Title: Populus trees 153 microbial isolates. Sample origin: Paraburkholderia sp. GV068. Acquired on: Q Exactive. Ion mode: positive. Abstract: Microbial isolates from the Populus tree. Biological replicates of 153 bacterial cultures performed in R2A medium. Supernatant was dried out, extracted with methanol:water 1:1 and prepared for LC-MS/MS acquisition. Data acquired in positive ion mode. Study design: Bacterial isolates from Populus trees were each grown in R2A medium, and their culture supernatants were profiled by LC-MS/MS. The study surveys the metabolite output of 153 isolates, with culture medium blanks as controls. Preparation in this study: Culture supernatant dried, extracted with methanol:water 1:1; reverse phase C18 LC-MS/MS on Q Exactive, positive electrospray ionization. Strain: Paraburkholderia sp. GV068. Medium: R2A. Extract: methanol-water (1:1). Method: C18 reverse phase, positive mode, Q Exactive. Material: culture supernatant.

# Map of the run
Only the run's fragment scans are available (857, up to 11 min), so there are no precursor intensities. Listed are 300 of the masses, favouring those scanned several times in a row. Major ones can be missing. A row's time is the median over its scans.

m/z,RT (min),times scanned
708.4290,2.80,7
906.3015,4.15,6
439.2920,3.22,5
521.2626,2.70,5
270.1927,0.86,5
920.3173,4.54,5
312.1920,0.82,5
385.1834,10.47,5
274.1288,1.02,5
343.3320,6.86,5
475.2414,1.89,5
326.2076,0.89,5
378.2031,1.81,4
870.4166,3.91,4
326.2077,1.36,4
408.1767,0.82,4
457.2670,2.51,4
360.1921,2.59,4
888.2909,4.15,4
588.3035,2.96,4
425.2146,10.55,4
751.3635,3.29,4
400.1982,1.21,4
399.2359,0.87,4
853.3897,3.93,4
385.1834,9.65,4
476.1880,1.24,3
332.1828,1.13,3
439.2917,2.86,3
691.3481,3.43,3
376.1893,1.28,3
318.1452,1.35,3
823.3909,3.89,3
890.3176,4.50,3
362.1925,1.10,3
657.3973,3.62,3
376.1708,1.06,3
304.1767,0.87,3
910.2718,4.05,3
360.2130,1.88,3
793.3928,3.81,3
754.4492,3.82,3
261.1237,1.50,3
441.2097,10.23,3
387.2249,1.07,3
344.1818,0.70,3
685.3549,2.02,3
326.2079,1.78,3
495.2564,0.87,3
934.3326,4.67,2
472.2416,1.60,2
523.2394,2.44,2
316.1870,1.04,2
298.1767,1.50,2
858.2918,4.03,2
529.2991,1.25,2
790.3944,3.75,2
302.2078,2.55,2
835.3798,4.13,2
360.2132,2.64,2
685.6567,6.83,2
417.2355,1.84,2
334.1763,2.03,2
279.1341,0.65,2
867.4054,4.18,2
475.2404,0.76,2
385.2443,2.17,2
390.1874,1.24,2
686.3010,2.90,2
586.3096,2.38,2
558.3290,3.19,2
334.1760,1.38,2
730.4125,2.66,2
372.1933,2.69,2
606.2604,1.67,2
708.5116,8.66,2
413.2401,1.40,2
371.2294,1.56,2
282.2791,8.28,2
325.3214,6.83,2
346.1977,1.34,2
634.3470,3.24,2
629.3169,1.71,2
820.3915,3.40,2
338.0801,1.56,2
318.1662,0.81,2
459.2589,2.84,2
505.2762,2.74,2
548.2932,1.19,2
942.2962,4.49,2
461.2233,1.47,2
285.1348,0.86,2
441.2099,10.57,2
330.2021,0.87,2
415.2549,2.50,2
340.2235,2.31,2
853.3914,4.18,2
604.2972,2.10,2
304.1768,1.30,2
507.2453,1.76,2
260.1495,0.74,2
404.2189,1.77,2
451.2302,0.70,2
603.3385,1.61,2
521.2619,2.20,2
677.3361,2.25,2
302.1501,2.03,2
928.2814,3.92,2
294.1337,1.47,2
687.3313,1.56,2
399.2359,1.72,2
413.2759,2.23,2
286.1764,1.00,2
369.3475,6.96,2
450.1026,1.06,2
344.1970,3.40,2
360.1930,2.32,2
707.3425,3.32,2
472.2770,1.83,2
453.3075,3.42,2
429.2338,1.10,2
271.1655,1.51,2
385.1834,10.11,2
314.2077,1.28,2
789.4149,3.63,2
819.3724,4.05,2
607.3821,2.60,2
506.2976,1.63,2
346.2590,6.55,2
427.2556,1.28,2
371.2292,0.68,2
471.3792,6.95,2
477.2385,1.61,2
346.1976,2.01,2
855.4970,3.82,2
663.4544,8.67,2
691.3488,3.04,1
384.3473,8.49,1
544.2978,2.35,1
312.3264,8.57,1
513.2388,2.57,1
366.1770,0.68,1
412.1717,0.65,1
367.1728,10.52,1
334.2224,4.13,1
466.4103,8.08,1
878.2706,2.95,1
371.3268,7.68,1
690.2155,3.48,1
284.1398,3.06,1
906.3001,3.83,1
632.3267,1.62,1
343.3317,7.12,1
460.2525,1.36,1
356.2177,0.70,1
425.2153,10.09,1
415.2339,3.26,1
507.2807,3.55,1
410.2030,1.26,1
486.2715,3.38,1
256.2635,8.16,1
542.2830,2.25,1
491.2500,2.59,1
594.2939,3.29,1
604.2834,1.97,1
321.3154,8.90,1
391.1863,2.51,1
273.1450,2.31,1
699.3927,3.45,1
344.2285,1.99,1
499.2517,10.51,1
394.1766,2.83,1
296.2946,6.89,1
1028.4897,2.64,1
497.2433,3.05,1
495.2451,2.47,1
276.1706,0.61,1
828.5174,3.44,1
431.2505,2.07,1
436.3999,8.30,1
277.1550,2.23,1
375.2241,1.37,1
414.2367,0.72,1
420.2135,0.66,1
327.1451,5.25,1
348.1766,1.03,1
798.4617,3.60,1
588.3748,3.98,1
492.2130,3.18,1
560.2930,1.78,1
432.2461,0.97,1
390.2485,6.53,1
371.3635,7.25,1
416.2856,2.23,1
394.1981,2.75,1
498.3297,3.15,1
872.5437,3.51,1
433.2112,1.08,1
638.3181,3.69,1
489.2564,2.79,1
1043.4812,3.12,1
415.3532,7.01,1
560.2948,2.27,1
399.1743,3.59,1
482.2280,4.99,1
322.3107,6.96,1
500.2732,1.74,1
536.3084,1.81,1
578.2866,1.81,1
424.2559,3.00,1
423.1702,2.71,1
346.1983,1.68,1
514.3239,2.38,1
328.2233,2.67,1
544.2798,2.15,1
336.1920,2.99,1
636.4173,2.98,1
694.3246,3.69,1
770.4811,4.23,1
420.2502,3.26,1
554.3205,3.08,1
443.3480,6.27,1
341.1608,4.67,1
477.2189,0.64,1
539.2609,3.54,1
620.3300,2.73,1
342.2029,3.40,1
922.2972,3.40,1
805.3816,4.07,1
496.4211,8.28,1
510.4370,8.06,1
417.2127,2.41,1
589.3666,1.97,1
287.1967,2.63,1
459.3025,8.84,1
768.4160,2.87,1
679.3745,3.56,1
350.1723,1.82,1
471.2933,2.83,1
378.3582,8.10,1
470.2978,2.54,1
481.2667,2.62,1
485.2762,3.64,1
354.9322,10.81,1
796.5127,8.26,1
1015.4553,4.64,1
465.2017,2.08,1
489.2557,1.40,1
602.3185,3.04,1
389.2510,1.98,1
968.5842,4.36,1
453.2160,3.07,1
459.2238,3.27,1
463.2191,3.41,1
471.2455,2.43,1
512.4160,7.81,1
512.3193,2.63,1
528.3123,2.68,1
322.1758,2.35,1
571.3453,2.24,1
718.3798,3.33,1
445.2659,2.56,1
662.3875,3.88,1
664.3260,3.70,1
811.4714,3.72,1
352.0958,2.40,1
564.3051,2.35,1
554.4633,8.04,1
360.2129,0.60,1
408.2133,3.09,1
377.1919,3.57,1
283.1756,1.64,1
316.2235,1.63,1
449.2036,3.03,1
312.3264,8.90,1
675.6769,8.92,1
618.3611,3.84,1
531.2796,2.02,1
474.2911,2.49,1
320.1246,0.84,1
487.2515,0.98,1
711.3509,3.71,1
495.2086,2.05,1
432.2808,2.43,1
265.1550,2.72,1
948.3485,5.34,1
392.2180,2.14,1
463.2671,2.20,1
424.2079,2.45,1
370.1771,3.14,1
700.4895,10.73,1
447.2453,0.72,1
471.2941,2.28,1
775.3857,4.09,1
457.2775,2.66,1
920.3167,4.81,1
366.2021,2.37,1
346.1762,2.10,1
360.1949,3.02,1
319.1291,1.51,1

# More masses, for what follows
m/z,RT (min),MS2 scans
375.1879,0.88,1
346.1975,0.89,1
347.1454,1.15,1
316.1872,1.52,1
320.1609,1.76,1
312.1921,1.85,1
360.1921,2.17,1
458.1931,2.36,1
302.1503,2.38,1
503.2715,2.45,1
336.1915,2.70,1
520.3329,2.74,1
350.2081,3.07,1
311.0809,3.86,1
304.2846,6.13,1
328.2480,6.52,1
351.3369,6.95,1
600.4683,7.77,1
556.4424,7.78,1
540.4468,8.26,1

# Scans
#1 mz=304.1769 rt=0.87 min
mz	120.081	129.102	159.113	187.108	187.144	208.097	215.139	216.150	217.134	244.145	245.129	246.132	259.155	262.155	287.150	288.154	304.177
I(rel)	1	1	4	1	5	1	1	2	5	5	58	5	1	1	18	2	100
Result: [M+H]+ of C15H21N5O2; a weak lead is N=C(N)NCCCC1NC(=O)C(Cc2ccccc2)NC1=O or something close to it. Likely class: Carboxylic acids and derivatives.
Annotated peaks: m/z 159.113 C7H15N2O2+ (loss of C8H7N3); m/z 187.144 C9H19N2O2+ (loss of C6H3N3); m/z 217.134 C13H17N2O+ (loss of C2H5N3O); m/z 244.145 C14H18N3O+ (loss of CH4N2O); m/z 245.129 C14H17N2O2+ (loss of CH5N3); m/z 287.150 C15H19N4O2+ (loss of NH3); m/z 304.177 C15H22N5O2+ (precursor)

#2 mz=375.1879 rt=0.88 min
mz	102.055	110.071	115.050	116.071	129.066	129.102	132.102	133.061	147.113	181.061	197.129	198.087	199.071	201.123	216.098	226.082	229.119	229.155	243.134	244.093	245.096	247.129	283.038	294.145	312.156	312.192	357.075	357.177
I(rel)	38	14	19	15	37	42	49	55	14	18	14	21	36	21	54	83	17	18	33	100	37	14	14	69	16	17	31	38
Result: [M+H]+ of C15H26N4O7; a weak lead is Glu-Asn-Ile, CCC(C)C(NC(=O)C(CC(N)=O)NC(=O)C(N)CCC(=O)O)C(=O)O or something close to it.
Annotated peaks: m/z 102.055 C4H8NO2+; m/z 110.071 C5H8N3+; m/z 115.050 C4H7N2O2+; m/z 116.071 C5H10NO2+; m/z 129.066 C5H9N2O2+; m/z 132.102 C6H14NO2+; m/z 133.061 C4H9N2O3+; m/z 147.113 C6H15N2O2+; m/z 181.061 C8H9N2O3+ (loss of C7H18N2O4); m/z 197.129 C10H17N2O2+ (loss of C5H10N2O5); m/z 198.087 C8H12N3O3+ (loss of C7H15NO4); m/z 199.071 C8H11N2O4+ (loss of C7H16N2O3); m/z 201.123 C9H17N2O3+ (loss of C6H10N2O4); m/z 216.098 C8H14N3O4+ (loss of C7H13NO3); m/z 226.082 C9H12N3O4+ (loss of C6H15NO3); m/z 229.119 C10H17N2O4+ (loss of C5H10N2O3); m/z 229.155 C11H21N2O3+ (loss of C4H6N2O4); m/z 243.134 C11H19N2O4+ (loss of C4H8N2O3); m/z 244.093 C9H14N3O5+ (loss of C6H13NO2); m/z 247.129 C10H19N2O5+ (loss of C5H8N2O2); m/z 294.145 C14H20N3O4+; m/z 312.156 C14H22N3O5+ (loss of CH5NO2); m/z 357.177 C15H25N4O6+ (loss of H2O)

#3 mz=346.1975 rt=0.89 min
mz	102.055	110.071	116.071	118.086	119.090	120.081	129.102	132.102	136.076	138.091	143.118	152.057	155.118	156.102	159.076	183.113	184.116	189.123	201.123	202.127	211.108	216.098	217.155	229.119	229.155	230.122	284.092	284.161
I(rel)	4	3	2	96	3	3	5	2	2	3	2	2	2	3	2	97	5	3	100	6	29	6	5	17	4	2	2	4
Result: [M+H]+ of C15H27N3O6; a weak lead is Glu-Val-Val, CC(C)C(NC(=O)C(NC(=O)C(N)CCC(=O)O)C(C)C)C(=O)O or something close to it. Likely class: Polypeptides.
Annotated peaks: m/z 102.055 C4H8NO2+; m/z 118.086 C5H12NO2+; m/z 183.113 C9H15N2O2+ (loss of C6H13NO4); m/z 201.123 C9H17N2O3+ (loss of C6H11NO3); m/z 211.108 C10H15N2O3+ (loss of C5H13NO3); m/z 216.098 C8H14N3O4+ (loss of C7H14O2); m/z 217.155 C10H21N2O3+ (loss of C5H7NO3); m/z 229.119 C10H17N2O4+ (loss of C5H11NO2)

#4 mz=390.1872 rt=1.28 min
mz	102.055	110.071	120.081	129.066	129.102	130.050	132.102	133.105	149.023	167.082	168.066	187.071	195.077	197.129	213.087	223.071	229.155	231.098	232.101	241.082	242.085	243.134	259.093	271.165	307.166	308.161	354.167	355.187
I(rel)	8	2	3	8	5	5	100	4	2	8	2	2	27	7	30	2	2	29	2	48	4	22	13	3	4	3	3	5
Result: [M+H]+ of C16H27N3O8; a weak lead is Glu-Ile-Glu, CCC(C)C(NC(=O)C(N)CCC(=O)O)C(=O)NC(CCC(=O)O)C(=O)O or something close to it.
Annotated peaks: m/z 102.055 C4H8NO2+; m/z 129.066 C5H9N2O2+; m/z 130.050 C5H8NO3+; m/z 132.102 C6H14NO2+; m/z 167.082 C8H11N2O2+; m/z 195.077 C9H11N2O3+ (loss of C7H17NO5); m/z 197.129 C10H17N2O2+ (loss of C6H11NO6); m/z 213.087 C9H13N2O4+ (loss of C7H15NO4); m/z 231.098 C9H15N2O5+ (loss of C7H13NO3); m/z 241.082 C10H13N2O5+ (loss of C6H15NO3); m/z 243.134 C11H19N2O4+ (loss of C5H9NO4); m/z 259.093 C10H15N2O6+ (loss of C6H13NO2)

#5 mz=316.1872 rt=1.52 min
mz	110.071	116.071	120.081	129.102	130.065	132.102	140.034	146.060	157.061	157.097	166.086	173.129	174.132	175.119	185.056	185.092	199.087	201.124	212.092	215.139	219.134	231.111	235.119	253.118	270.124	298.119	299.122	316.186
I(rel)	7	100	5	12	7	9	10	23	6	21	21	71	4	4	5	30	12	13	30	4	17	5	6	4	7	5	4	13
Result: [M+H]+ of C14H25N3O5; a weak lead is Leu-Ser-Pro, CC(C)CC(N)C(=O)NC(CO)C(=O)N1CCCC1C(=O)O or something close to it.
Annotated peaks: m/z 110.071 C5H8N3+; m/z 116.071 C5H10NO2+; m/z 130.065 C9H8N+; m/z 132.102 C6H14NO2+ (loss of C8H12N2O3); m/z 140.034 C6H6NO3+ (loss of C8H20N2O2); m/z 146.060 C9H8NO+; m/z 157.061 C6H9N2O3+ (loss of C8H17NO2); m/z 157.097 C7H13N2O2+ (loss of C7H13NO3); m/z 166.086 C9H12NO2+ (loss of C5H14N2O3); m/z 173.129 C8H17N2O2+ (loss of C6H9NO3); m/z 185.056 C7H9N2O4+ (loss of C7H17NO); m/z 185.092 C8H13N2O3+ (loss of C6H13NO2); m/z 199.087 C12H11N2O+; m/z 201.124 C9H17N2O3+ (loss of C5H9NO2); m/z 212.092 C10H14NO4+ (loss of C4H12N2O); m/z 219.134 C9H19N2O4+ (loss of C5H7NO); m/z 253.118 C12H17N2O4+; m/z 316.186 C14H26N3O5+ (precursor)

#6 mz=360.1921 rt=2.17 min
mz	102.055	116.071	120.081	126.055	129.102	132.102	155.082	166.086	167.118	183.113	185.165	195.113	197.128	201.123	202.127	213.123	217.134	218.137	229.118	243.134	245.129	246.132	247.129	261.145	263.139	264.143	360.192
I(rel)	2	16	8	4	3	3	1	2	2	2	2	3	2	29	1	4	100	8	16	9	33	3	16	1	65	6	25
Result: Likely Phe-Pro-Pro, NC(Cc1ccccc1)C(=O)N1CCCC1C(=O)N1CCCC1C(=O)O or a close isomer (C19H25N3O4, [M+H]+). Likely class: Polypeptides.
Annotated peaks: m/z 116.071 C5H10NO2+; m/z 201.123 C9H17N2O3+ (loss of C10H9NO); m/z 213.123 C10H17N2O3+ (loss of C9H9NO); m/z 217.134 C13H17N2O+ (loss of C6H9NO3); m/z 229.118 C10H17N2O4+ (loss of C9H9N); m/z 243.134 C11H19N2O4+ (loss of C8H7N); m/z 245.129 C14H17N2O2+ (loss of C5H9NO2); m/z 263.139 C14H19N2O3+ (loss of C5H7NO); m/z 360.192 C19H26N3O4+ (precursor)

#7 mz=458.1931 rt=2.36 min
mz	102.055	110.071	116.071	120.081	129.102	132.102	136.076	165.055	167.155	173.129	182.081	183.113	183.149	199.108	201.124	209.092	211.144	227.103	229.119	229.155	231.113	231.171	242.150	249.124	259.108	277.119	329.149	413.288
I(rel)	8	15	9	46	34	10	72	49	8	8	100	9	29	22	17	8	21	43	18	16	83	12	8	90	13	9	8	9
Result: [M+H]+ of C23H27N3O7; a weak lead is Glu-Phe-Tyr, NC(CCC(=O)O)C(=O)NC(Cc1ccccc1)C(=O)NC(Cc1ccc(O)cc1)C(=O)O or something close to it. Likely class: Polypeptides.
Annotated peaks: m/z 102.055 C4H8NO2+; m/z 110.071 C5H8N3+; m/z 116.071 C5H10NO2+; m/z 132.102 C6H14NO2+; m/z 136.076 C8H10NO+; m/z 165.055 C9H9O3+; m/z 167.155 C10H19N2+; m/z 173.129 C8H17N2O2+; m/z 182.081 C9H12NO3+; m/z 183.113 C9H15N2O2+; m/z 183.149 C10H19N2O+; m/z 199.108 C9H15N2O3+; m/z 201.124 C9H17N2O3+; m/z 209.092 C10H13N2O3+; m/z 211.144 C11H19N2O2+; m/z 227.103 C10H15N2O4+; m/z 229.119 C10H17N2O4+; m/z 229.155 C11H21N2O3+; m/z 231.113 C13H15N2O2+; m/z 242.150 C11H20N3O3+; m/z 249.124 C13H17N2O3+; m/z 259.108 C14H15N2O3+ (loss of C9H13NO4); m/z 277.119 C14H17N2O4+ (loss of C9H11NO3); m/z 329.149 C18H21N2O4+ (loss of C5H7NO3)

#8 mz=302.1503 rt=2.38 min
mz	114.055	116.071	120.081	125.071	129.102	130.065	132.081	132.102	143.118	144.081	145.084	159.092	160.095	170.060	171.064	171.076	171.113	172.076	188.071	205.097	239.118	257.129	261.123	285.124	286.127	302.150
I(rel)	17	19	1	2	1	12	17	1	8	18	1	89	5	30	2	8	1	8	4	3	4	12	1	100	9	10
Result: C16H19N3O3, [M+H]+: trp-pro or an isomer (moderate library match). NC(Cc1c[nH]c2ccccc12)C(=O)N1CCCC1C(=O)O.
Annotated peaks: m/z 132.081 C9H10N+ (loss of C7H10N2O3); m/z 144.081 C10H10N+ (loss of C6H10N2O3); m/z 159.092 C10H11N2+ (loss of C6H9NO3); m/z 170.060 C11H8NO+ (loss of C5H12N2O2); m/z 257.129 C15H17N2O2+ (loss of CH3NO); m/z 285.124 C16H17N2O3+ (loss of NH3); m/z 302.150 C16H20N3O3+ (precursor)

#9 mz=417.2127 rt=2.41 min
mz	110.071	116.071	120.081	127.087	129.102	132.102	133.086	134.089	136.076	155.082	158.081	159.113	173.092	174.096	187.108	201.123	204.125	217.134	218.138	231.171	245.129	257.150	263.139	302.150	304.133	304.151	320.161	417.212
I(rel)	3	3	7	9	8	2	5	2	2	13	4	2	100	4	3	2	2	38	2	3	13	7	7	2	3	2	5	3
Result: [M+H]+ of C21H28N4O5; a weak lead is O=C(O)CNC(=O)C1CCCN1C(=O)C(Cc1ccccc1)NC(=O)C1CCCN1 or something close to it.
Annotated peaks: m/z 127.087 C6H11N2O+; m/z 155.082 C7H11N2O2+; m/z 173.092 C7H13N2O3+; m/z 217.134 C13H17N2O+; m/z 245.129 C14H17N2O2+ (loss of C7H12N2O3); m/z 257.150 C12H21N2O4+ (loss of C9H8N2O); m/z 263.139 C14H19N2O3+ (loss of C7H10N2O2); m/z 320.161 C16H22N3O4+ (loss of C5H7NO); m/z 417.212 C21H29N4O5+ (precursor)

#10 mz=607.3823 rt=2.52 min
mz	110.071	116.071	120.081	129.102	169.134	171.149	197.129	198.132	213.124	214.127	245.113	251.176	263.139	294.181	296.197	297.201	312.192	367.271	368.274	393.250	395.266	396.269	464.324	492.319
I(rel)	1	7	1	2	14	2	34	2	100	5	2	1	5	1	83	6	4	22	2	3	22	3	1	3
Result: [M+H]+ of C30H50N6O7; a weak lead is CC(C)C(NC(=O)C1CCCN1)C(=O)NC(C(=O)NC(C(=O)N1CCCC1C(=O)N1CCCC1C(=O)O)C(C)C)C(C)C or something close to it. Likely class: Polypeptides.
Annotated peaks: m/z 116.071 C5H10NO2+; m/z 169.134 C9H17N2O+; m/z 197.129 C10H17N2O2+; m/z 213.124 C10H17N2O3+; m/z 263.139 C14H19N2O3+; m/z 296.197 C15H26N3O3+; m/z 367.271 C19H35N4O3+; m/z 395.266 C20H35N4O4+

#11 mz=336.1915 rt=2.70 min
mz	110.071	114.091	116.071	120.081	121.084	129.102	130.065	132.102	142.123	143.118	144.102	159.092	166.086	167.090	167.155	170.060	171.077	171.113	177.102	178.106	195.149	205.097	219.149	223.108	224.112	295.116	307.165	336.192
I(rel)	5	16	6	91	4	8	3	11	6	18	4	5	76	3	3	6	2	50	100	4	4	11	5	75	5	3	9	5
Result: [M+H]+ of C17H25N3O4; a weak lead is Phe-Gly-Leu, CC(C)CC(NC(=O)CNC(=O)C(N)Cc1ccccc1)C(=O)O or something close to it.
Annotated peaks: m/z 110.071 C5H8N3+; m/z 114.091 C6H12NO+; m/z 116.071 C5H10NO2+; m/z 132.102 C6H14NO2+; m/z 142.123 C8H16NO+ (loss of C9H10N2O3); m/z 143.118 C7H15N2O+ (loss of C10H11NO3); m/z 159.092 C10H11N2+ (loss of C7H15NO4); m/z 166.086 C9H12NO2+ (loss of C8H14N2O2); m/z 170.060 C11H8NO+; m/z 171.113 C8H15N2O2+ (loss of C9H11NO2); m/z 177.102 C10H13N2O+ (loss of C7H13NO3); m/z 195.149 C11H19N2O+ (loss of C6H7NO3); m/z 205.097 C11H13N2O2+ (loss of C6H13NO2); m/z 219.149 C13H19N2O+ (loss of C4H7NO3); m/z 223.108 C11H15N2O3+ (loss of C6H11NO); m/z 307.165 C16H23N2O4+ (loss of CH3N); m/z 336.192 C17H26N3O4+ (precursor)

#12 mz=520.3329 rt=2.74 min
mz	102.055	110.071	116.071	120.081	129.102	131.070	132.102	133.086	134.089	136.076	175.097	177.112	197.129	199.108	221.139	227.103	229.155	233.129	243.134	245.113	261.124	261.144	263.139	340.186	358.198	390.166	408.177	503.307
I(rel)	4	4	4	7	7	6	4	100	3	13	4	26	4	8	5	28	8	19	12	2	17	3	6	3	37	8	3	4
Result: Likely undecaethylene glycol, OCCOCCOCCOCCOCCOCCOCCOCCOCCOCCOCCO or a close isomer (C22H46O12, [M+NH4]+). Likely class: Organooxygen compounds.
Candidates for C22H46O12 [M+NH4]+, with the chance of each: undecaethylene glycol, OCCOCCOCCOCCOCCOCCOCCOCCOCCOCCOCCO: 39%; something else: 61%
Annotated peaks: m/z 131.070 C6H11O3+; m/z 133.086 C6H13O3+; m/z 177.112 C8H17O4+; m/z 221.139 C10H21O5+

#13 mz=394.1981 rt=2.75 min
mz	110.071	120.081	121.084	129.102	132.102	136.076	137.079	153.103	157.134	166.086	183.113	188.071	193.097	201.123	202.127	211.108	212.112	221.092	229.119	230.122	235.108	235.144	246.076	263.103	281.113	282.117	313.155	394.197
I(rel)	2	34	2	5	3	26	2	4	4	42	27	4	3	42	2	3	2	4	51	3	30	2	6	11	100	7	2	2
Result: [M+H]+ of C19H27N3O6; a weak lead is Leu-Asp-Phe, CC(C)CC(N)C(=O)NC(CC(=O)O)C(=O)NC(Cc1ccccc1)C(=O)O or something close to it.
Annotated peaks: m/z 136.076 C8H10NO+; m/z 166.086 C9H12NO2+; m/z 183.113 C9H15N2O2+; m/z 201.123 C9H17N2O3+ (loss of C10H11NO3); m/z 229.119 C10H17N2O4+ (loss of C9H11NO2); m/z 235.108 C12H15N2O3+ (loss of C7H13NO3); m/z 246.076 C13H12NO4+ (loss of C6H16N2O2); m/z 263.103 C13H15N2O4+ (loss of C6H13NO2); m/z 281.113 C13H17N2O5+ (loss of C6H11NO); m/z 394.197 C19H28N3O6+ (precursor)

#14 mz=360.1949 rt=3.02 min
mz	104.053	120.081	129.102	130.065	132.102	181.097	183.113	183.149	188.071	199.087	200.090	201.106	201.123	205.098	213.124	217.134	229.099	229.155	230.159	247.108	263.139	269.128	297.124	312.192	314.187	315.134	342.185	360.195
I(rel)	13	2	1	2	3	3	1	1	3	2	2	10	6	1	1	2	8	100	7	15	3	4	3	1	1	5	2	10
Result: [M+H]+ of C16H29N3O4S; a weak lead is Met-Pro-Ile, CCC(C)C(NC(=O)C1CCCN1C(=O)C(N)CCSC)C(=O)O or something close to it.
Annotated peaks: m/z 104.053 C4H10NS+; m/z 201.106 C9H17N2OS+ (loss of C7H13NO3); m/z 201.123 C9H17N2O3+ (loss of C7H13NOS); m/z 229.155 C11H21N2O3+ (loss of C5H9NOS); m/z 360.195 C16H30N3O4S+ (precursor)

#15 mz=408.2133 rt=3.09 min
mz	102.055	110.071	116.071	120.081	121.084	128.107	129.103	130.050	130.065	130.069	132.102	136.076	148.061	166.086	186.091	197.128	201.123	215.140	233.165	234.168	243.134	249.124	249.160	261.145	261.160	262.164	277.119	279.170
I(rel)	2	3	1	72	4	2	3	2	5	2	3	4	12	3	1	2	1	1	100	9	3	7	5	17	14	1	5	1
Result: [M+H]+ of C20H29N3O6; a weak lead is Phe-Leu-Glu, CC(C)CC(NC(=O)C(N)Cc1ccccc1)C(=O)NC(CCC(=O)O)C(=O)O or something close to it. Likely class: Polypeptides.
Candidates for C20H29N3O6 [M+H]+, with the chance of each: Phe-Leu-Glu, CC(C)CC(NC(=O)C(N)Cc1ccccc1)C(=O)NC(CCC(=O)O)C(=O)O: 15%; Phe-Ile-Glu, CCC(C)C(NC(=O)C(N)Cc1ccccc1)C(=O)NC(CCC(=O)O)C(=O)O: 11%; Ile-Phe-Glu, CCC(C)C(N)C(=O)NC(Cc1ccccc1)C(=O)NC(CCC(=O)O)C(=O)O: 3%; something else: 71%
Annotated peaks: m/z 130.065 C9H8N+; m/z 136.076 C8H10NO+; m/z 148.061 C5H10NO4+; m/z 233.165 C14H21N2O+ (loss of C6H9NO5); m/z 249.124 C13H17N2O3+ (loss of C7H13NO3); m/z 249.160 C14H21N2O2+ (loss of C6H9NO4); m/z 261.145 C11H21N2O5+ (loss of C9H9NO); m/z 261.160 C15H21N2O2+ (loss of C5H9NO4); m/z 277.119 C14H17N2O4+ (loss of C6H13NO2)

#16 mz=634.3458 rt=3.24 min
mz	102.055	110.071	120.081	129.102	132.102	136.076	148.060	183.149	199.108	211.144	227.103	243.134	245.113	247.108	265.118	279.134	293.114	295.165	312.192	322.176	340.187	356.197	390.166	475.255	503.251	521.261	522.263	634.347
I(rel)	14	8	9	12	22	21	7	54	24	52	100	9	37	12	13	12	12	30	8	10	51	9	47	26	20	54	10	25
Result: [M+H]+ of C31H47N5O9; a weak lead is CCC(C)C(NC(=O)C(Cc1ccc(O)cc1)NC(=O)C(CC(C)C)NC(=O)C1CCCN1C(=O)C(N)CCC(=O)O)C(=O)O or something close to it. Likely class: Polypeptides.
Annotated peaks: m/z 102.055 C4H8NO2+; m/z 110.071 C5H8N3+; m/z 132.102 C6H14NO2+; m/z 136.076 C8H10NO+; m/z 148.060 C5H10NO4+; m/z 183.149 C10H19N2O+; m/z 199.108 C9H15N2O3+; m/z 211.144 C11H19N2O2+; m/z 227.103 C10H15N2O4+; m/z 243.134 C11H19N2O4+; m/z 245.113 C10H17N2O5+; m/z 247.108 C13H15N2O3+; m/z 265.118 C13H17N2O4+; m/z 279.134 C14H19N2O4+; m/z 293.114 C14H17N2O5+; m/z 295.165 C15H23N2O4+; m/z 312.192 C15H26N3O4+; m/z 322.176 C16H24N3O4+; m/z 340.187 C16H26N3O5+; m/z 356.197 C20H26N3O3+; m/z 390.166 C19H24N3O6+; m/z 475.255 C24H35N4O6+ (loss of C7H13NO3); m/z 503.251 C25H35N4O7+ (loss of C6H13NO2); m/z 521.261 C25H37N4O8+ (loss of C6H11NO); m/z 634.347 C31H48N5O9+ (precursor)

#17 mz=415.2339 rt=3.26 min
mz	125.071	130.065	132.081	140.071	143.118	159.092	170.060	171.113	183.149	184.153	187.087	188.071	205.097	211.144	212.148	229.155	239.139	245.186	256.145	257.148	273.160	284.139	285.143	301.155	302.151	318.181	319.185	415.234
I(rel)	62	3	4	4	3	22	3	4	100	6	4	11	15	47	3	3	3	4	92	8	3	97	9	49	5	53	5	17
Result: [M+H]+ of C22H30N4O4; a weak lead is CCC(C)C(NC(=O)C(Cc1c[nH]c2ccccc12)NC(=O)C1CCCN1)C(=O)O or something close to it.
Annotated peaks: m/z 125.071 C6H9N2O+; m/z 159.092 C10H11N2+; m/z 171.113 C8H15N2O2+; m/z 183.149 C10H19N2O+; m/z 187.087 C11H11N2O+; m/z 188.071 C11H10NO2+; m/z 205.097 C11H13N2O2+; m/z 211.144 C11H19N2O2+; m/z 256.145 C15H18N3O+ (loss of C7H13NO3); m/z 284.139 C16H18N3O2+ (loss of C6H13NO2); m/z 301.155 C17H21N2O3+ (loss of C5H10N2O); m/z 302.151 C16H20N3O3+ (loss of C6H11NO); m/z 318.181 C17H24N3O3+ (loss of C5H7NO); m/z 415.234 C22H31N4O4+ (precursor)

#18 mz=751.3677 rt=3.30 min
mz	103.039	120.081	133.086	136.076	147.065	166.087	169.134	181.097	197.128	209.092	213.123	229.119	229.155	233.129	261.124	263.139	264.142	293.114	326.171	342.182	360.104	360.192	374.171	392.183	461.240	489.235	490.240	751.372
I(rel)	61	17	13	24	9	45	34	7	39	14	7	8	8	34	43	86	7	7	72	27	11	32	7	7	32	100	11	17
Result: Likely CC(C)C(NC(=O)C1CCCN1C(=O)C(N)Cc1ccc(O)cc1)C(=O)NC(CCC(=O)O)C(=O)N1CCCC1C(=O)NC(Cc1ccccc1)C(=O)O or a close isomer (C38H50N6O10, [M+H]+). Likely class: Carboxylic acids and derivatives.
Annotated peaks: m/z 103.039 C4H7O3+; m/z 136.076 C8H10NO+; m/z 147.065 C6H11O4+; m/z 166.087 C9H12NO2+; m/z 169.134 C9H17N2O+; m/z 181.097 C9H13N2O2+; m/z 197.128 C10H17N2O2+; m/z 209.092 C10H13N2O3+; m/z 213.123 C10H17N2O3+; m/z 229.119 C10H17N2O4+; m/z 229.155 C11H21N2O3+; m/z 233.129 C13H17N2O2+; m/z 261.124 C14H17N2O3+; m/z 263.139 C14H19N2O3+; m/z 326.171 C15H24N3O5+; m/z 342.182 C19H24N3O3+; m/z 360.104 C13H18N3O9+; m/z 360.192 C19H26N3O4+; m/z 374.171 C19H24N3O5+; m/z 392.183 C19H26N3O6+; m/z 489.235 C24H33N4O7+; m/z 751.372 C38H51N6O10+ (precursor)

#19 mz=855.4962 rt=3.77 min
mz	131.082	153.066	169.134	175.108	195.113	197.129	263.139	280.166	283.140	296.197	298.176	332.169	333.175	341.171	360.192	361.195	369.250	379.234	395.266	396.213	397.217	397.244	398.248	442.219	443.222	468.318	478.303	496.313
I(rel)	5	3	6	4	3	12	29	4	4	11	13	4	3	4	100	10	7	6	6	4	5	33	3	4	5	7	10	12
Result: [M+H]+ of C43H66N8O10; a weak lead is CC(C)C(NC(=O)C(NC(=O)C1CCCN1C(=O)C(N)C(C)O)C(C)C)C(=O)NC(C(=O)N1CCCC1C(=O)N1CCCC1C(=O)NC(Cc1ccccc1)C(=O)O)C(C)C or something close to it. Likely class: Polypeptides.
Annotated peaks: m/z 131.082 C5H11N2O2+; m/z 169.134 C9H17N2O+; m/z 175.108 C7H15N2O3+; m/z 197.129 C10H17N2O2+; m/z 263.139 C14H19N2O3+; m/z 280.166 C14H22N3O3+; m/z 296.197 C15H26N3O3+; m/z 298.176 C14H24N3O4+

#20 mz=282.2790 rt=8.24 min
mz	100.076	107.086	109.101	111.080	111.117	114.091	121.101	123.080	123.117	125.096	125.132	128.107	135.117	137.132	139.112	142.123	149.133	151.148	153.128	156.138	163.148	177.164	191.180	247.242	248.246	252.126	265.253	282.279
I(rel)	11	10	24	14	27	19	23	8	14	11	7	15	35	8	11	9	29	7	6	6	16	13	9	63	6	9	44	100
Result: A weak lead: FA 18:1 amide, C18H35NO, [M+H]+.
Annotated peaks: m/z 100.076 C5H10NO+ (loss of C13H26); m/z 107.086 C8H11+; m/z 109.101 C8H13+ (loss of C10H23NO); m/z 111.080 C7H11O+ (loss of C11H25N); m/z 111.117 C8H15+ (loss of C10H21NO); m/z 114.091 C6H12NO+ (loss of C12H24); m/z 121.101 C9H13+; m/z 123.080 C8H11O+; m/z 123.117 C9H15+ (loss of C9H21NO); m/z 125.096 C8H13O+ (loss of C10H23N); m/z 125.132 C9H17+ (loss of C9H19NO); m/z 128.107 C7H14NO+ (loss of C11H22); m/z 135.117 C10H15+; m/z 137.132 C10H17+ (loss of C8H19NO); m/z 139.112 C9H15O+ (loss of C9H21N); m/z 142.123 C8H16NO+ (loss of C10H20); m/z 149.133 C11H17+; m/z 151.148 C11H19+ (loss of C7H17NO); m/z 153.128 C10H17O+ (loss of C8H19N); m/z 156.138 C9H18NO+ (loss of C9H18); m/z 247.242 C18H31+ (loss of H2O + NH3); m/z 265.253 C18H33O+ (loss of NH3); m/z 282.279 C18H36NO+ (precursor)

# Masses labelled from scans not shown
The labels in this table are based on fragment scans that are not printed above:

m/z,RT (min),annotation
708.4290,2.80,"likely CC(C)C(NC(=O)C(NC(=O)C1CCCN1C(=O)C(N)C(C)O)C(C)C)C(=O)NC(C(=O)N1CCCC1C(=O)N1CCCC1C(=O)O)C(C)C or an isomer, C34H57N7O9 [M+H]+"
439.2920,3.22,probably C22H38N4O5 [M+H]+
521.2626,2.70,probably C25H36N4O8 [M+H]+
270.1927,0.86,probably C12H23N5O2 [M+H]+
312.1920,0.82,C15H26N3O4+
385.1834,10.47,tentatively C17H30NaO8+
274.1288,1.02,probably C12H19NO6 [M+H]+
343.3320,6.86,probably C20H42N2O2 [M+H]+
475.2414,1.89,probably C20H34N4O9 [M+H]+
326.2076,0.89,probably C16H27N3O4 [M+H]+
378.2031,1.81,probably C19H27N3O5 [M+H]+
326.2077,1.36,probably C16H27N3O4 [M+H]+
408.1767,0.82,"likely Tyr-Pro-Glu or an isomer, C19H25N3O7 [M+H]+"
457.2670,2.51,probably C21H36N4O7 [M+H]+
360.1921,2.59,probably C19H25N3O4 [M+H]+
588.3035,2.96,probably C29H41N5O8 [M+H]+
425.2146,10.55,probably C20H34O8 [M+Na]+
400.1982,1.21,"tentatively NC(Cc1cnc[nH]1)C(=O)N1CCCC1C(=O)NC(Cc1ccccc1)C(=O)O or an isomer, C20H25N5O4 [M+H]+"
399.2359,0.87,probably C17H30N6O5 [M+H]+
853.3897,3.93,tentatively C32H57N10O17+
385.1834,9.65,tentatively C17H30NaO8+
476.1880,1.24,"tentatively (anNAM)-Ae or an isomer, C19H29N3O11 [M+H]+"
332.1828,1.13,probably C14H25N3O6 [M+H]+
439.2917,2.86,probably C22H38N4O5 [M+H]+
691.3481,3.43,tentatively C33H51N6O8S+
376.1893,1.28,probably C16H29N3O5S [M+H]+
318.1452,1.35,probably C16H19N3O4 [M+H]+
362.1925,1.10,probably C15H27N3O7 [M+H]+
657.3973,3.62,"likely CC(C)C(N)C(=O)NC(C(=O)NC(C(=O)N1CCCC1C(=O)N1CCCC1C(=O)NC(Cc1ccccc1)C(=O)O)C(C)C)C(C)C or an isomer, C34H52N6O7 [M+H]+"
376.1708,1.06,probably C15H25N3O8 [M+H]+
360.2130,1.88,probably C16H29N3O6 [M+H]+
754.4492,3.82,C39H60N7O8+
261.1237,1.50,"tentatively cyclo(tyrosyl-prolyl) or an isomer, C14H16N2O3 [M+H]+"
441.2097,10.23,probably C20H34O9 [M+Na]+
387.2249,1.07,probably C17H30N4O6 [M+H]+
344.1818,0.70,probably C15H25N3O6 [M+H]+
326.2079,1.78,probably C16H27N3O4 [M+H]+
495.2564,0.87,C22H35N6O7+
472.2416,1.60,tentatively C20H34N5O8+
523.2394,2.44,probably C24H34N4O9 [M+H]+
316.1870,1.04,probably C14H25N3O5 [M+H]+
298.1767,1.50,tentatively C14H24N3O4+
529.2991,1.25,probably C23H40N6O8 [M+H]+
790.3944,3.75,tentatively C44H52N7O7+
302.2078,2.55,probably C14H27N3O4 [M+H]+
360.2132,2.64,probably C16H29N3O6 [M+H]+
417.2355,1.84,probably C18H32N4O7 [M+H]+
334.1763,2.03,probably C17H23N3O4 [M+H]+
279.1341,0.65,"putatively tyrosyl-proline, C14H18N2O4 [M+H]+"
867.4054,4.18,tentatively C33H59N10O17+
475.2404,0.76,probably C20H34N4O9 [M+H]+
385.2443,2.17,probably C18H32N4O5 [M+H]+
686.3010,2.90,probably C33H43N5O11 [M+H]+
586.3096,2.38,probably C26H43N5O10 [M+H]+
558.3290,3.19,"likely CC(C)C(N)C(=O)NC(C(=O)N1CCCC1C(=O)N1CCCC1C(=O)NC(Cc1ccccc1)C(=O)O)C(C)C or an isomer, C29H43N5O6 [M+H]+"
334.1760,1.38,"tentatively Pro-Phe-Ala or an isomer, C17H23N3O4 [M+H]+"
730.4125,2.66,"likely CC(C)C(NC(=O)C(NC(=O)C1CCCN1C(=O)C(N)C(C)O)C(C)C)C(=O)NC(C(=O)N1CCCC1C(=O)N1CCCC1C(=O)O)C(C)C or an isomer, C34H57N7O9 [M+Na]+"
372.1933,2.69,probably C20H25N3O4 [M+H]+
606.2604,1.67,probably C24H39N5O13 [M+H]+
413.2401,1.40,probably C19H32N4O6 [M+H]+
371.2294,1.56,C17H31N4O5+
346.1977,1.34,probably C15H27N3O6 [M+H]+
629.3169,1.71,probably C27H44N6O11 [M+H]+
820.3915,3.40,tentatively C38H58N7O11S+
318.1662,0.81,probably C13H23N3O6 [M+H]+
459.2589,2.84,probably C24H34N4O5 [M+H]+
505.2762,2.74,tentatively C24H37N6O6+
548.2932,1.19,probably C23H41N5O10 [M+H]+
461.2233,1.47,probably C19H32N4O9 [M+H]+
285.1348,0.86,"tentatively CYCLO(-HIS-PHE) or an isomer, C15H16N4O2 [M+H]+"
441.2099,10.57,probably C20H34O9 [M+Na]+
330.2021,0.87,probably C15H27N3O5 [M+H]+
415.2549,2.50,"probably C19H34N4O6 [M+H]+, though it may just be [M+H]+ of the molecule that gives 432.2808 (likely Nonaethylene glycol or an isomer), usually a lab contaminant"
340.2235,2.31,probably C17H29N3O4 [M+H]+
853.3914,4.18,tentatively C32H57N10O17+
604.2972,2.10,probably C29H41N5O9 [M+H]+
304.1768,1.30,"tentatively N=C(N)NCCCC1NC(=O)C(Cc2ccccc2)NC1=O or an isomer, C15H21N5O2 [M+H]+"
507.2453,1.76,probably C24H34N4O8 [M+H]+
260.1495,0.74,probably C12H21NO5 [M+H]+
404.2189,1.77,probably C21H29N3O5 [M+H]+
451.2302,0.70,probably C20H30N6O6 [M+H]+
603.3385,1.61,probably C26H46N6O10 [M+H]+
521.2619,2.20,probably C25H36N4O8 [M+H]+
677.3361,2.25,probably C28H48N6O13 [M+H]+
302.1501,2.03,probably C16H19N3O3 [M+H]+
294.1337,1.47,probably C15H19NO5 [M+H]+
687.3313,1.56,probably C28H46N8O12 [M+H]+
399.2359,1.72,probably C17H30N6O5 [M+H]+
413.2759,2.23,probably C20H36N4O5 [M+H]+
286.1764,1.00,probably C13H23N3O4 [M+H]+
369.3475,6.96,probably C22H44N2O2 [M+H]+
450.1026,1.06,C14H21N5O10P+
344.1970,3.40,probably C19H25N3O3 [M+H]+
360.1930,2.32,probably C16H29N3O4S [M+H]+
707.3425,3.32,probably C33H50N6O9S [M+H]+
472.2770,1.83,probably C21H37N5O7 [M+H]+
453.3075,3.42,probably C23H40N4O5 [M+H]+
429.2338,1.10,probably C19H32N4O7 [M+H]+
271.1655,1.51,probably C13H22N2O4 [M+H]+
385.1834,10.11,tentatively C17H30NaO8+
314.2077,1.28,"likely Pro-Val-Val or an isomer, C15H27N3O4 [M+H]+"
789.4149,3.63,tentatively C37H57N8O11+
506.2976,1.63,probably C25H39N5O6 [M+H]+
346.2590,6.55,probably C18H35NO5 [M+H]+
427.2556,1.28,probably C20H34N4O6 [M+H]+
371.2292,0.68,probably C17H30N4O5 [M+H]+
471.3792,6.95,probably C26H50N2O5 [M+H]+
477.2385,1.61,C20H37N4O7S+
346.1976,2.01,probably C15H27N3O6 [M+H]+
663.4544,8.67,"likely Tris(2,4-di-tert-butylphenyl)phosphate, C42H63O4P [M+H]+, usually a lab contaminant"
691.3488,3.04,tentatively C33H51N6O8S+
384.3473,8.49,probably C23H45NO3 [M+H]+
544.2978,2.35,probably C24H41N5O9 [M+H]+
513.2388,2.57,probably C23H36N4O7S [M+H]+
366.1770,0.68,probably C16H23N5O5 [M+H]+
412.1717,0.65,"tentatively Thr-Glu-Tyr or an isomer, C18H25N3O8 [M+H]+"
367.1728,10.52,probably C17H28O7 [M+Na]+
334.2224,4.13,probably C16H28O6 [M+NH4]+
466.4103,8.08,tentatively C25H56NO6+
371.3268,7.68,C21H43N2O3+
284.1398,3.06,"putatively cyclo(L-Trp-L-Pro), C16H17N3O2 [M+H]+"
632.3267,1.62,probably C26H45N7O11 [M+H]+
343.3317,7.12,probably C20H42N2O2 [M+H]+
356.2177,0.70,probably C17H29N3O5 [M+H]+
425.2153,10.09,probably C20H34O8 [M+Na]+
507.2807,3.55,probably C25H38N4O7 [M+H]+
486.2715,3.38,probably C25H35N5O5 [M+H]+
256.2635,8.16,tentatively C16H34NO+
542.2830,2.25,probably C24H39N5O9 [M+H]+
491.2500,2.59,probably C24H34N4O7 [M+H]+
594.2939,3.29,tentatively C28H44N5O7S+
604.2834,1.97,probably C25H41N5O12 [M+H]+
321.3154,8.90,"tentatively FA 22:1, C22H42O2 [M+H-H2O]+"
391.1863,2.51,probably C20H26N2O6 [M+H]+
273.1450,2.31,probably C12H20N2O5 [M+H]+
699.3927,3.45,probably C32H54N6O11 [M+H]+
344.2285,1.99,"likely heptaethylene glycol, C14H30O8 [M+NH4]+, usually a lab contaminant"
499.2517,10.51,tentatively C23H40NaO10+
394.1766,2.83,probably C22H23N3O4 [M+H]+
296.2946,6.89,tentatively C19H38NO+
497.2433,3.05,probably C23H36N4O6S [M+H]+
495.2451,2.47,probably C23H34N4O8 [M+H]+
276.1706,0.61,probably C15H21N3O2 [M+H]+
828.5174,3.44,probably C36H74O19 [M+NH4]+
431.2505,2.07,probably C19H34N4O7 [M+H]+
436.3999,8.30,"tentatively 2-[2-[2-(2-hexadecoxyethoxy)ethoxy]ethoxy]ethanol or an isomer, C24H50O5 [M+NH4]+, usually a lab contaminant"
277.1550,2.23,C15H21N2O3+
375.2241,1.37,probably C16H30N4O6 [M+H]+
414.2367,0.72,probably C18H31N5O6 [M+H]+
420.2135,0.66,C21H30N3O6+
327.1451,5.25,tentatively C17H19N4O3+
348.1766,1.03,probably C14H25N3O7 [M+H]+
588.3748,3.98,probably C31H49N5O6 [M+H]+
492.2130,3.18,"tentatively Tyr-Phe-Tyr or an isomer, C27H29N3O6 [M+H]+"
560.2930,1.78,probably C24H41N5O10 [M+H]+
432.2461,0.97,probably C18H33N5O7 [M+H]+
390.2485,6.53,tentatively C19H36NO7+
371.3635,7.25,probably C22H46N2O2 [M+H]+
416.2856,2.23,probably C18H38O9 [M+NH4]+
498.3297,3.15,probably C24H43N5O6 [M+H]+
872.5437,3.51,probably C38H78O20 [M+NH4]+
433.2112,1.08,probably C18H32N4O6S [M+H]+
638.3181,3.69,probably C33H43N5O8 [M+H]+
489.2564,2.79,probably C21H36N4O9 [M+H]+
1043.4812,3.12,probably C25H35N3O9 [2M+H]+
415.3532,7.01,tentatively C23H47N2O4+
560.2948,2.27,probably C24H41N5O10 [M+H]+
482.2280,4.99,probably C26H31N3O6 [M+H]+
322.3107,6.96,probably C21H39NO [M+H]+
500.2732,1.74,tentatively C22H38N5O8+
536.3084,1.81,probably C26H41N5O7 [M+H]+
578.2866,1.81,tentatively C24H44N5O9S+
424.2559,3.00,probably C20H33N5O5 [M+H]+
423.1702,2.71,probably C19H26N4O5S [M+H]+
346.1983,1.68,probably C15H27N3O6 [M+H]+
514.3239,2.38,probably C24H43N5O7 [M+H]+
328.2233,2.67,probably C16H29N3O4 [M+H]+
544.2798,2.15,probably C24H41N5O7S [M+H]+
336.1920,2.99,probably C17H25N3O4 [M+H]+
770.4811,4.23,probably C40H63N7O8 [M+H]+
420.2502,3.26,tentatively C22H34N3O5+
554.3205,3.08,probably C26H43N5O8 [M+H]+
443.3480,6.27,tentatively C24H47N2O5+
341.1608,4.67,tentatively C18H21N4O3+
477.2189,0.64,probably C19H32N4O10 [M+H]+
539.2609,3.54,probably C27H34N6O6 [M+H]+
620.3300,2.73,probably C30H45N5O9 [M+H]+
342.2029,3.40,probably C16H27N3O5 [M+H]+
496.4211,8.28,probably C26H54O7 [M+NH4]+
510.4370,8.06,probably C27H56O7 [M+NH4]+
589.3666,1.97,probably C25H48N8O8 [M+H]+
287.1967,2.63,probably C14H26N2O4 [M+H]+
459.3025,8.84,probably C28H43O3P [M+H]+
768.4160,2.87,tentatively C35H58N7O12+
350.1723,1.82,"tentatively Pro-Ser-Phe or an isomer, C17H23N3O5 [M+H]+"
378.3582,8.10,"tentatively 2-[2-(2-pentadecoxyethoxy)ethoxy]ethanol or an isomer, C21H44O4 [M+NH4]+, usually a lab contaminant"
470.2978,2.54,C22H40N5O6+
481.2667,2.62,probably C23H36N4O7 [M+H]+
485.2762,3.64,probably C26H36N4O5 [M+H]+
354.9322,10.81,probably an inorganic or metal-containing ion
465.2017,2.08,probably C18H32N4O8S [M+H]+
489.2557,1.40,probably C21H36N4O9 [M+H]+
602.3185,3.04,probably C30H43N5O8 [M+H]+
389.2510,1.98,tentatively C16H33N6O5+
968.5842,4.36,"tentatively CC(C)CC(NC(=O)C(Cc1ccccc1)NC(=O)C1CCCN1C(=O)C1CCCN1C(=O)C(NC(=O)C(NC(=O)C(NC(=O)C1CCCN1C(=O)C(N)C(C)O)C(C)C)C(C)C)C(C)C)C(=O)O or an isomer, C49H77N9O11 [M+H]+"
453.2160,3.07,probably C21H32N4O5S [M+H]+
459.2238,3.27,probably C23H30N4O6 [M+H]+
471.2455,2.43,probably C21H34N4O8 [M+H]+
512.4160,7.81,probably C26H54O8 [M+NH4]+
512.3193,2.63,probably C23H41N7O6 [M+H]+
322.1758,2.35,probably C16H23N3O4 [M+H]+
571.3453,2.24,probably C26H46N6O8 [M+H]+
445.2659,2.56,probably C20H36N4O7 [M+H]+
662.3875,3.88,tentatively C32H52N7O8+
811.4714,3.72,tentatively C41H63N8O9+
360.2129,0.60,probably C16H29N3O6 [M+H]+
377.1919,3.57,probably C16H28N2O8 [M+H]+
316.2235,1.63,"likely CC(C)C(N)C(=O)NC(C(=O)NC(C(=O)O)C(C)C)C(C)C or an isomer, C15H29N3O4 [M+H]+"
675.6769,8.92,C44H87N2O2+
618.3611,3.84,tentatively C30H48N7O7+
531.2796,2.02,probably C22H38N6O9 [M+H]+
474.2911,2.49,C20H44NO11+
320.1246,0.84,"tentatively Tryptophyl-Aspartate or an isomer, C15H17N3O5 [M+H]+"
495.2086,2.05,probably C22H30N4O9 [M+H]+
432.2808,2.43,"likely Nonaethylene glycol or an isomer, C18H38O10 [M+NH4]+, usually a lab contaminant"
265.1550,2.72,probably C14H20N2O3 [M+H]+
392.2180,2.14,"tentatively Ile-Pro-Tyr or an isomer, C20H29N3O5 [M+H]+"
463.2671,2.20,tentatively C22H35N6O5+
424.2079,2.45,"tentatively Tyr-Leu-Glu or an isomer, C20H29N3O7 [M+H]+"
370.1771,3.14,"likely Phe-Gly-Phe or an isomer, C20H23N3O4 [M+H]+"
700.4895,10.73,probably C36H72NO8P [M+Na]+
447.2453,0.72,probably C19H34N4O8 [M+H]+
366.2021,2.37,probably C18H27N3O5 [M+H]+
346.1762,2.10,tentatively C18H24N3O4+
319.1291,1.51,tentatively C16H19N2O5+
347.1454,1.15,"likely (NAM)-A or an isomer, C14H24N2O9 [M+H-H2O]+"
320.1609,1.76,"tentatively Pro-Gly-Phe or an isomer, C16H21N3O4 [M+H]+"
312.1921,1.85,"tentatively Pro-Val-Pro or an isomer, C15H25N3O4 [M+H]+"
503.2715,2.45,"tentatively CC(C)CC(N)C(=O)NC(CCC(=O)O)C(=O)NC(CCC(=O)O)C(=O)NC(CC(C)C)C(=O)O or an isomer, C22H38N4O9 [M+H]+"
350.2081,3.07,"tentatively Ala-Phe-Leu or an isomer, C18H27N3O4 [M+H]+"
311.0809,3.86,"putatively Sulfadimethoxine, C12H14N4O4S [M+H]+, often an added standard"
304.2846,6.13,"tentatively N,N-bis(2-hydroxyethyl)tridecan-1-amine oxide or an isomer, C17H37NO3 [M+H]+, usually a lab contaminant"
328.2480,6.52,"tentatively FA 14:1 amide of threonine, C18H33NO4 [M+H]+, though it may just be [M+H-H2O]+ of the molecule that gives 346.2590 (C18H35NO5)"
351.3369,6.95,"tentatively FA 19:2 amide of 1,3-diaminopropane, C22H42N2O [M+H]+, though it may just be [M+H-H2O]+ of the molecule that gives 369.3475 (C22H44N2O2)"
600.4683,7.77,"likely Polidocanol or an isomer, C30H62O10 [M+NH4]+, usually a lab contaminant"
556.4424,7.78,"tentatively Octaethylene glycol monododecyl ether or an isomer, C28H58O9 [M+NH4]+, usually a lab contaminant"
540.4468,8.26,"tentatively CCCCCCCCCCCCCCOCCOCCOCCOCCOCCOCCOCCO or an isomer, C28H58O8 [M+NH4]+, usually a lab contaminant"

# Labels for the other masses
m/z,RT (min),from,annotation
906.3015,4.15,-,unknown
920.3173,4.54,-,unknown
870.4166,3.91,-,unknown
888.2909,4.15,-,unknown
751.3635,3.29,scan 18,"likely CC(C)C(NC(=O)C1CCCN1C(=O)C(N)Cc1ccc(O)cc1)C(=O)NC(CCC(=O)O)C(=O)N1CCCC1C(=O)NC(Cc1ccccc1)C(=O)O or an isomer, C38H50N6O10 [M+H]+"
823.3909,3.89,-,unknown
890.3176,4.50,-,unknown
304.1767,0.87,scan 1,"tentatively N=C(N)NCCCC1NC(=O)C(Cc2ccccc2)NC1=O or an isomer, C15H21N5O2 [M+H]+"
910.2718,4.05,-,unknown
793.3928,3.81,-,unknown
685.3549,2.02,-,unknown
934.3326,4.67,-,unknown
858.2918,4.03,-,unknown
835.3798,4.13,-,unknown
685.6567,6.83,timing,probably [2M+H]+ of the molecule that gives 343.3320 (C20H42N2O2)
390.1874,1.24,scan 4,"tentatively Glu-Ile-Glu or an isomer, C16H27N3O8 [M+H]+"
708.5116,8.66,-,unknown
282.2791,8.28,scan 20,"tentatively FA 18:1 amide, C18H35NO [M+H]+, usually a lab contaminant"
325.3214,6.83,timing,probably [M+H-H2O]+ of the molecule that gives 343.3320 (C20H42N2O2)
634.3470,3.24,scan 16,"tentatively CCC(C)C(NC(=O)C(Cc1ccc(O)cc1)NC(=O)C(CC(C)C)NC(=O)C1CCCN1C(=O)C(N)CCC(=O)O)C(=O)O or an isomer, C31H47N5O9 [M+H]+"
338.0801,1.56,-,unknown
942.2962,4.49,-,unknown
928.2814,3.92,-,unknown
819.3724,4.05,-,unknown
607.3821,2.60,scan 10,"tentatively CC(C)C(NC(=O)C1CCCN1)C(=O)NC(C(=O)NC(C(=O)N1CCCC1C(=O)N1CCCC1C(=O)O)C(C)C)C(C)C or an isomer, C30H50N6O7 [M+H]+"
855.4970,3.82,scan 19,"tentatively CC(C)C(NC(=O)C(NC(=O)C1CCCN1C(=O)C(N)C(C)O)C(C)C)C(=O)NC(C(=O)N1CCCC1C(=O)N1CCCC1C(=O)NC(Cc1ccccc1)C(=O)O)C(C)C or an isomer, C43H66N8O10 [M+H]+"
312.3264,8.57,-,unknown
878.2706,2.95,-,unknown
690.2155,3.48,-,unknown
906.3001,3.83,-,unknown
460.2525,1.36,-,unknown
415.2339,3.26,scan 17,"tentatively CCC(C)C(NC(=O)C(Cc1c[nH]c2ccccc12)NC(=O)C1CCCN1)C(=O)O or an isomer, C22H30N4O4 [M+H]+"
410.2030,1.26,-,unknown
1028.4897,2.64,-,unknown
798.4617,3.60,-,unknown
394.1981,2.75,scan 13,"tentatively Leu-Asp-Phe or an isomer, C19H27N3O6 [M+H]+"
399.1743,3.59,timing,probably [M+Na]+ of the molecule that gives 377.1919 (C16H28N2O8)
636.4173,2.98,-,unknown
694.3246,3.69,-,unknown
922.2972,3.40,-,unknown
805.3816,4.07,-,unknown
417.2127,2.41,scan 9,"tentatively O=C(O)CNC(=O)C1CCCN1C(=O)C(Cc1ccccc1)NC(=O)C1CCCN1 or an isomer, C21H28N4O5 [M+H]+"
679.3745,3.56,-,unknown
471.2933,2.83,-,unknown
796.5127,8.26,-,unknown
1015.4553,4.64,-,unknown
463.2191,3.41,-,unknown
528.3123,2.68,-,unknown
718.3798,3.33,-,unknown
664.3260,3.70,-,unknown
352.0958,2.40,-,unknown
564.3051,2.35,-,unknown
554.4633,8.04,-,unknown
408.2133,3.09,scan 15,"tentatively Phe-Leu-Glu or an isomer, C20H29N3O6 [M+H]+"
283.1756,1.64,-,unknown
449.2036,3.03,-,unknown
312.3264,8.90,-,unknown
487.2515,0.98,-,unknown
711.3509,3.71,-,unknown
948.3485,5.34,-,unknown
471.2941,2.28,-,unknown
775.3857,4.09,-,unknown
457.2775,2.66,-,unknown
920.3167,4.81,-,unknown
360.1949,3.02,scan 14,"tentatively Met-Pro-Ile or an isomer, C16H29N3O4S [M+H]+"
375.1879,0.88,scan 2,"tentatively Glu-Asn-Ile or an isomer, C15H26N4O7 [M+H]+"
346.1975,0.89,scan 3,"tentatively Glu-Val-Val or an isomer, C15H27N3O6 [M+H]+"
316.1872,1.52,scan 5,"tentatively Leu-Ser-Pro or an isomer, C14H25N3O5 [M+H]+"
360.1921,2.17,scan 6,"likely Phe-Pro-Pro or an isomer, C19H25N3O4 [M+H]+"
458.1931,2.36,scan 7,"tentatively Glu-Phe-Tyr or an isomer, C23H27N3O7 [M+H]+"
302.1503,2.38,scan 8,"tentatively trp-pro or an isomer, C16H19N3O3 [M+H]+"
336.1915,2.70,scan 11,"tentatively Phe-Gly-Leu or an isomer, C17H25N3O4 [M+H]+"
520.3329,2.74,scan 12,"likely undecaethylene glycol or an isomer, C22H46O12 [M+NH4]+, usually a lab contaminant"

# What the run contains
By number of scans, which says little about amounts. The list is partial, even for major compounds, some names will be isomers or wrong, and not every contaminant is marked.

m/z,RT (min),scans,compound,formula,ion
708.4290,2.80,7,likely CC(C)C(NC(=O)C(NC(=O)C1CCCN1C(=O)C(N)C(C)O)C(C)C)C(=O)NC(C(=O)N1CCCC1C(=O)N1CCCC1C(=O)O)C(C)C or an isomer,C34H57N7O9,[M+H]+
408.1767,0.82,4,likely Tyr-Pro-Glu or an isomer,C19H25N3O7,[M+H]+
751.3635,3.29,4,likely CC(C)C(NC(=O)C1CCCN1C(=O)C(N)Cc1ccc(O)cc1)C(=O)NC(CCC(=O)O)C(=O)N1CCCC1C(=O)NC(Cc1ccccc1)C(=O)O or an isomer,C38H50N6O10,[M+H]+
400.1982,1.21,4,tentatively NC(Cc1cnc[nH]1)C(=O)N1CCCC1C(=O)NC(Cc1ccccc1)C(=O)O or an isomer,C20H25N5O4,[M+H]+
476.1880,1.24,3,tentatively (anNAM)-Ae or an isomer,C19H29N3O11,[M+H]+
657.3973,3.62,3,likely CC(C)C(N)C(=O)NC(C(=O)NC(C(=O)N1CCCC1C(=O)N1CCCC1C(=O)NC(Cc1ccccc1)C(=O)O)C(C)C)C(C)C or an isomer,C34H52N6O7,[M+H]+
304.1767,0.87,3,tentatively N=C(N)NCCCC1NC(=O)C(Cc2ccccc2)NC1=O or an isomer,C15H21N5O2,[M+H]+
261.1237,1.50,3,tentatively cyclo(tyrosyl-prolyl) or an isomer,C14H16N2O3,[M+H]+
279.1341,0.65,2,putatively tyrosyl-proline,C14H18N2O4,[M+H]+
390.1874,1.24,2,tentatively Glu-Ile-Glu or an isomer,C16H27N3O8,[M+H]+
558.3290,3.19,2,likely CC(C)C(N)C(=O)NC(C(=O)N1CCCC1C(=O)N1CCCC1C(=O)NC(Cc1ccccc1)C(=O)O)C(C)C or an isomer,C29H43N5O6,[M+H]+
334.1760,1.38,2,tentatively Pro-Phe-Ala or an isomer,C17H23N3O4,[M+H]+
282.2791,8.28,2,"tentatively FA 18:1 amide, usually a lab contaminant",C18H35NO,[M+H]+
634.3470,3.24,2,tentatively CCC(C)C(NC(=O)C(Cc1ccc(O)cc1)NC(=O)C(CC(C)C)NC(=O)C1CCCN1C(=O)C(N)CCC(=O)O)C(=O)O or an isomer,C31H47N5O9,[M+H]+
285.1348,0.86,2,tentatively CYCLO(-HIS-PHE) or an isomer,C15H16N4O2,[M+H]+
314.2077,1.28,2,likely Pro-Val-Val or an isomer,C15H27N3O4,[M+H]+
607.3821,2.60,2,tentatively CC(C)C(NC(=O)C1CCCN1)C(=O)NC(C(=O)NC(C(=O)N1CCCC1C(=O)N1CCCC1C(=O)O)C(C)C)C(C)C or an isomer,C30H50N6O7,[M+H]+
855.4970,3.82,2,tentatively CC(C)C(NC(=O)C(NC(=O)C1CCCN1C(=O)C(N)C(C)O)C(C)C)C(=O)NC(C(=O)N1CCCC1C(=O)N1CCCC1C(=O)NC(Cc1ccccc1)C(=O)O)C(C)C or an isomer,C43H66N8O10,[M+H]+
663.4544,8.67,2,"likely Tris(2,4-di-tert-butylphenyl)phosphate, usually a lab contaminant",C42H63O4P,[M+H]+
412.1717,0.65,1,tentatively Thr-Glu-Tyr or an isomer,C18H25N3O8,[M+H]+
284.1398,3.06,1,putatively cyclo(L-Trp-L-Pro),C16H17N3O2,[M+H]+
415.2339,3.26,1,tentatively CCC(C)C(NC(=O)C(Cc1c[nH]c2ccccc12)NC(=O)C1CCCN1)C(=O)O or an isomer,C22H30N4O4,[M+H]+
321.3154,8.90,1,tentatively FA 22:1,C22H42O2,[M+H-H2O]+
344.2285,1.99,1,"likely heptaethylene glycol, usually a lab contaminant",C14H30O8,[M+NH4]+
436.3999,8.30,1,"tentatively 2-[2-[2-(2-hexadecoxyethoxy)ethoxy]ethoxy]ethanol or an isomer, usually a lab contaminant",C24H50O5,[M+NH4]+
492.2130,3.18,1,tentatively Tyr-Phe-Tyr or an isomer,C27H29N3O6,[M+H]+
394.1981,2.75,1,tentatively Leu-Asp-Phe or an isomer,C19H27N3O6,[M+H]+
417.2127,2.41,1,tentatively O=C(O)CNC(=O)C1CCCN1C(=O)C(Cc1ccccc1)NC(=O)C1CCCN1 or an isomer,C21H28N4O5,[M+H]+
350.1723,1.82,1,tentatively Pro-Ser-Phe or an isomer,C17H23N3O5,[M+H]+
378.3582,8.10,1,"tentatively 2-[2-(2-pentadecoxyethoxy)ethoxy]ethanol or an isomer, usually a lab contaminant",C21H44O4,[M+NH4]+
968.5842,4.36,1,tentatively CC(C)CC(NC(=O)C(Cc1ccccc1)NC(=O)C1CCCN1C(=O)C1CCCN1C(=O)C(NC(=O)C(NC(=O)C(NC(=O)C1CCCN1C(=O)C(N)C(C)O)C(C)C)C(C)C)C(C)C)C(=O)O or an isomer,C49H77N9O11,[M+H]+
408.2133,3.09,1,tentatively Phe-Leu-Glu or an isomer,C20H29N3O6,[M+H]+
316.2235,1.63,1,likely CC(C)C(N)C(=O)NC(C(=O)NC(C(=O)O)C(C)C)C(C)C or an isomer,C15H29N3O4,[M+H]+
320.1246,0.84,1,tentatively Tryptophyl-Aspartate or an isomer,C15H17N3O5,[M+H]+
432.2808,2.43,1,"likely Nonaethylene glycol or an isomer, usually a lab contaminant",C18H38O10,[M+NH4]+
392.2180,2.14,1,tentatively Ile-Pro-Tyr or an isomer,C20H29N3O5,[M+H]+
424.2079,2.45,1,tentatively Tyr-Leu-Glu or an isomer,C20H29N3O7,[M+H]+
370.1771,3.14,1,likely Phe-Gly-Phe or an isomer,C20H23N3O4,[M+H]+
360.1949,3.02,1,tentatively Met-Pro-Ile or an isomer,C16H29N3O4S,[M+H]+
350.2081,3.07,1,tentatively Ala-Phe-Leu or an isomer,C18H27N3O4,[M+H]+
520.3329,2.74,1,"likely undecaethylene glycol or an isomer, usually a lab contaminant",C22H46O12,[M+NH4]+
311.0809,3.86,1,"putatively Sulfadimethoxine, often an added standard",C12H14N4O4S,[M+H]+
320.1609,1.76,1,tentatively Pro-Gly-Phe or an isomer,C16H21N3O4,[M+H]+
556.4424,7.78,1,"tentatively Octaethylene glycol monododecyl ether or an isomer, usually a lab contaminant",C28H58O9,[M+NH4]+
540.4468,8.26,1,"tentatively CCCCCCCCCCCCCCOCCOCCOCCOCCOCCOCCOCCO or an isomer, usually a lab contaminant",C28H58O8,[M+NH4]+
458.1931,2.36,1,tentatively Glu-Phe-Tyr or an isomer,C23H27N3O7,[M+H]+
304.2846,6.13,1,"tentatively N,N-bis(2-hydroxyethyl)tridecan-1-amine oxide or an isomer, usually a lab contaminant",C17H37NO3,[M+H]+
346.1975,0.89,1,tentatively Glu-Val-Val or an isomer,C15H27N3O6,[M+H]+
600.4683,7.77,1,"likely Polidocanol or an isomer, usually a lab contaminant",C30H62O10,[M+NH4]+
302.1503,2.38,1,tentatively trp-pro or an isomer,C16H19N3O3,[M+H]+
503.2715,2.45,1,tentatively CC(C)CC(N)C(=O)NC(CCC(=O)O)C(=O)NC(CCC(=O)O)C(=O)NC(CC(C)C)C(=O)O or an isomer,C22H38N4O9,[M+H]+
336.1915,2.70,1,tentatively Phe-Gly-Leu or an isomer,C17H25N3O4,[M+H]+
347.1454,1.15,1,likely (NAM)-A or an isomer,C14H24N2O9,[M+H-H2O]+
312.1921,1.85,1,tentatively Pro-Val-Pro or an isomer,C15H25N3O4,[M+H]+
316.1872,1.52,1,tentatively Leu-Ser-Pro or an isomer,C14H25N3O5,[M+H]+
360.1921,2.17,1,likely Phe-Pro-Pro or an isomer,C19H25N3O4,[M+H]+
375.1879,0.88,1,tentatively Glu-Asn-Ile or an isomer,C15H26N4O7,[M+H]+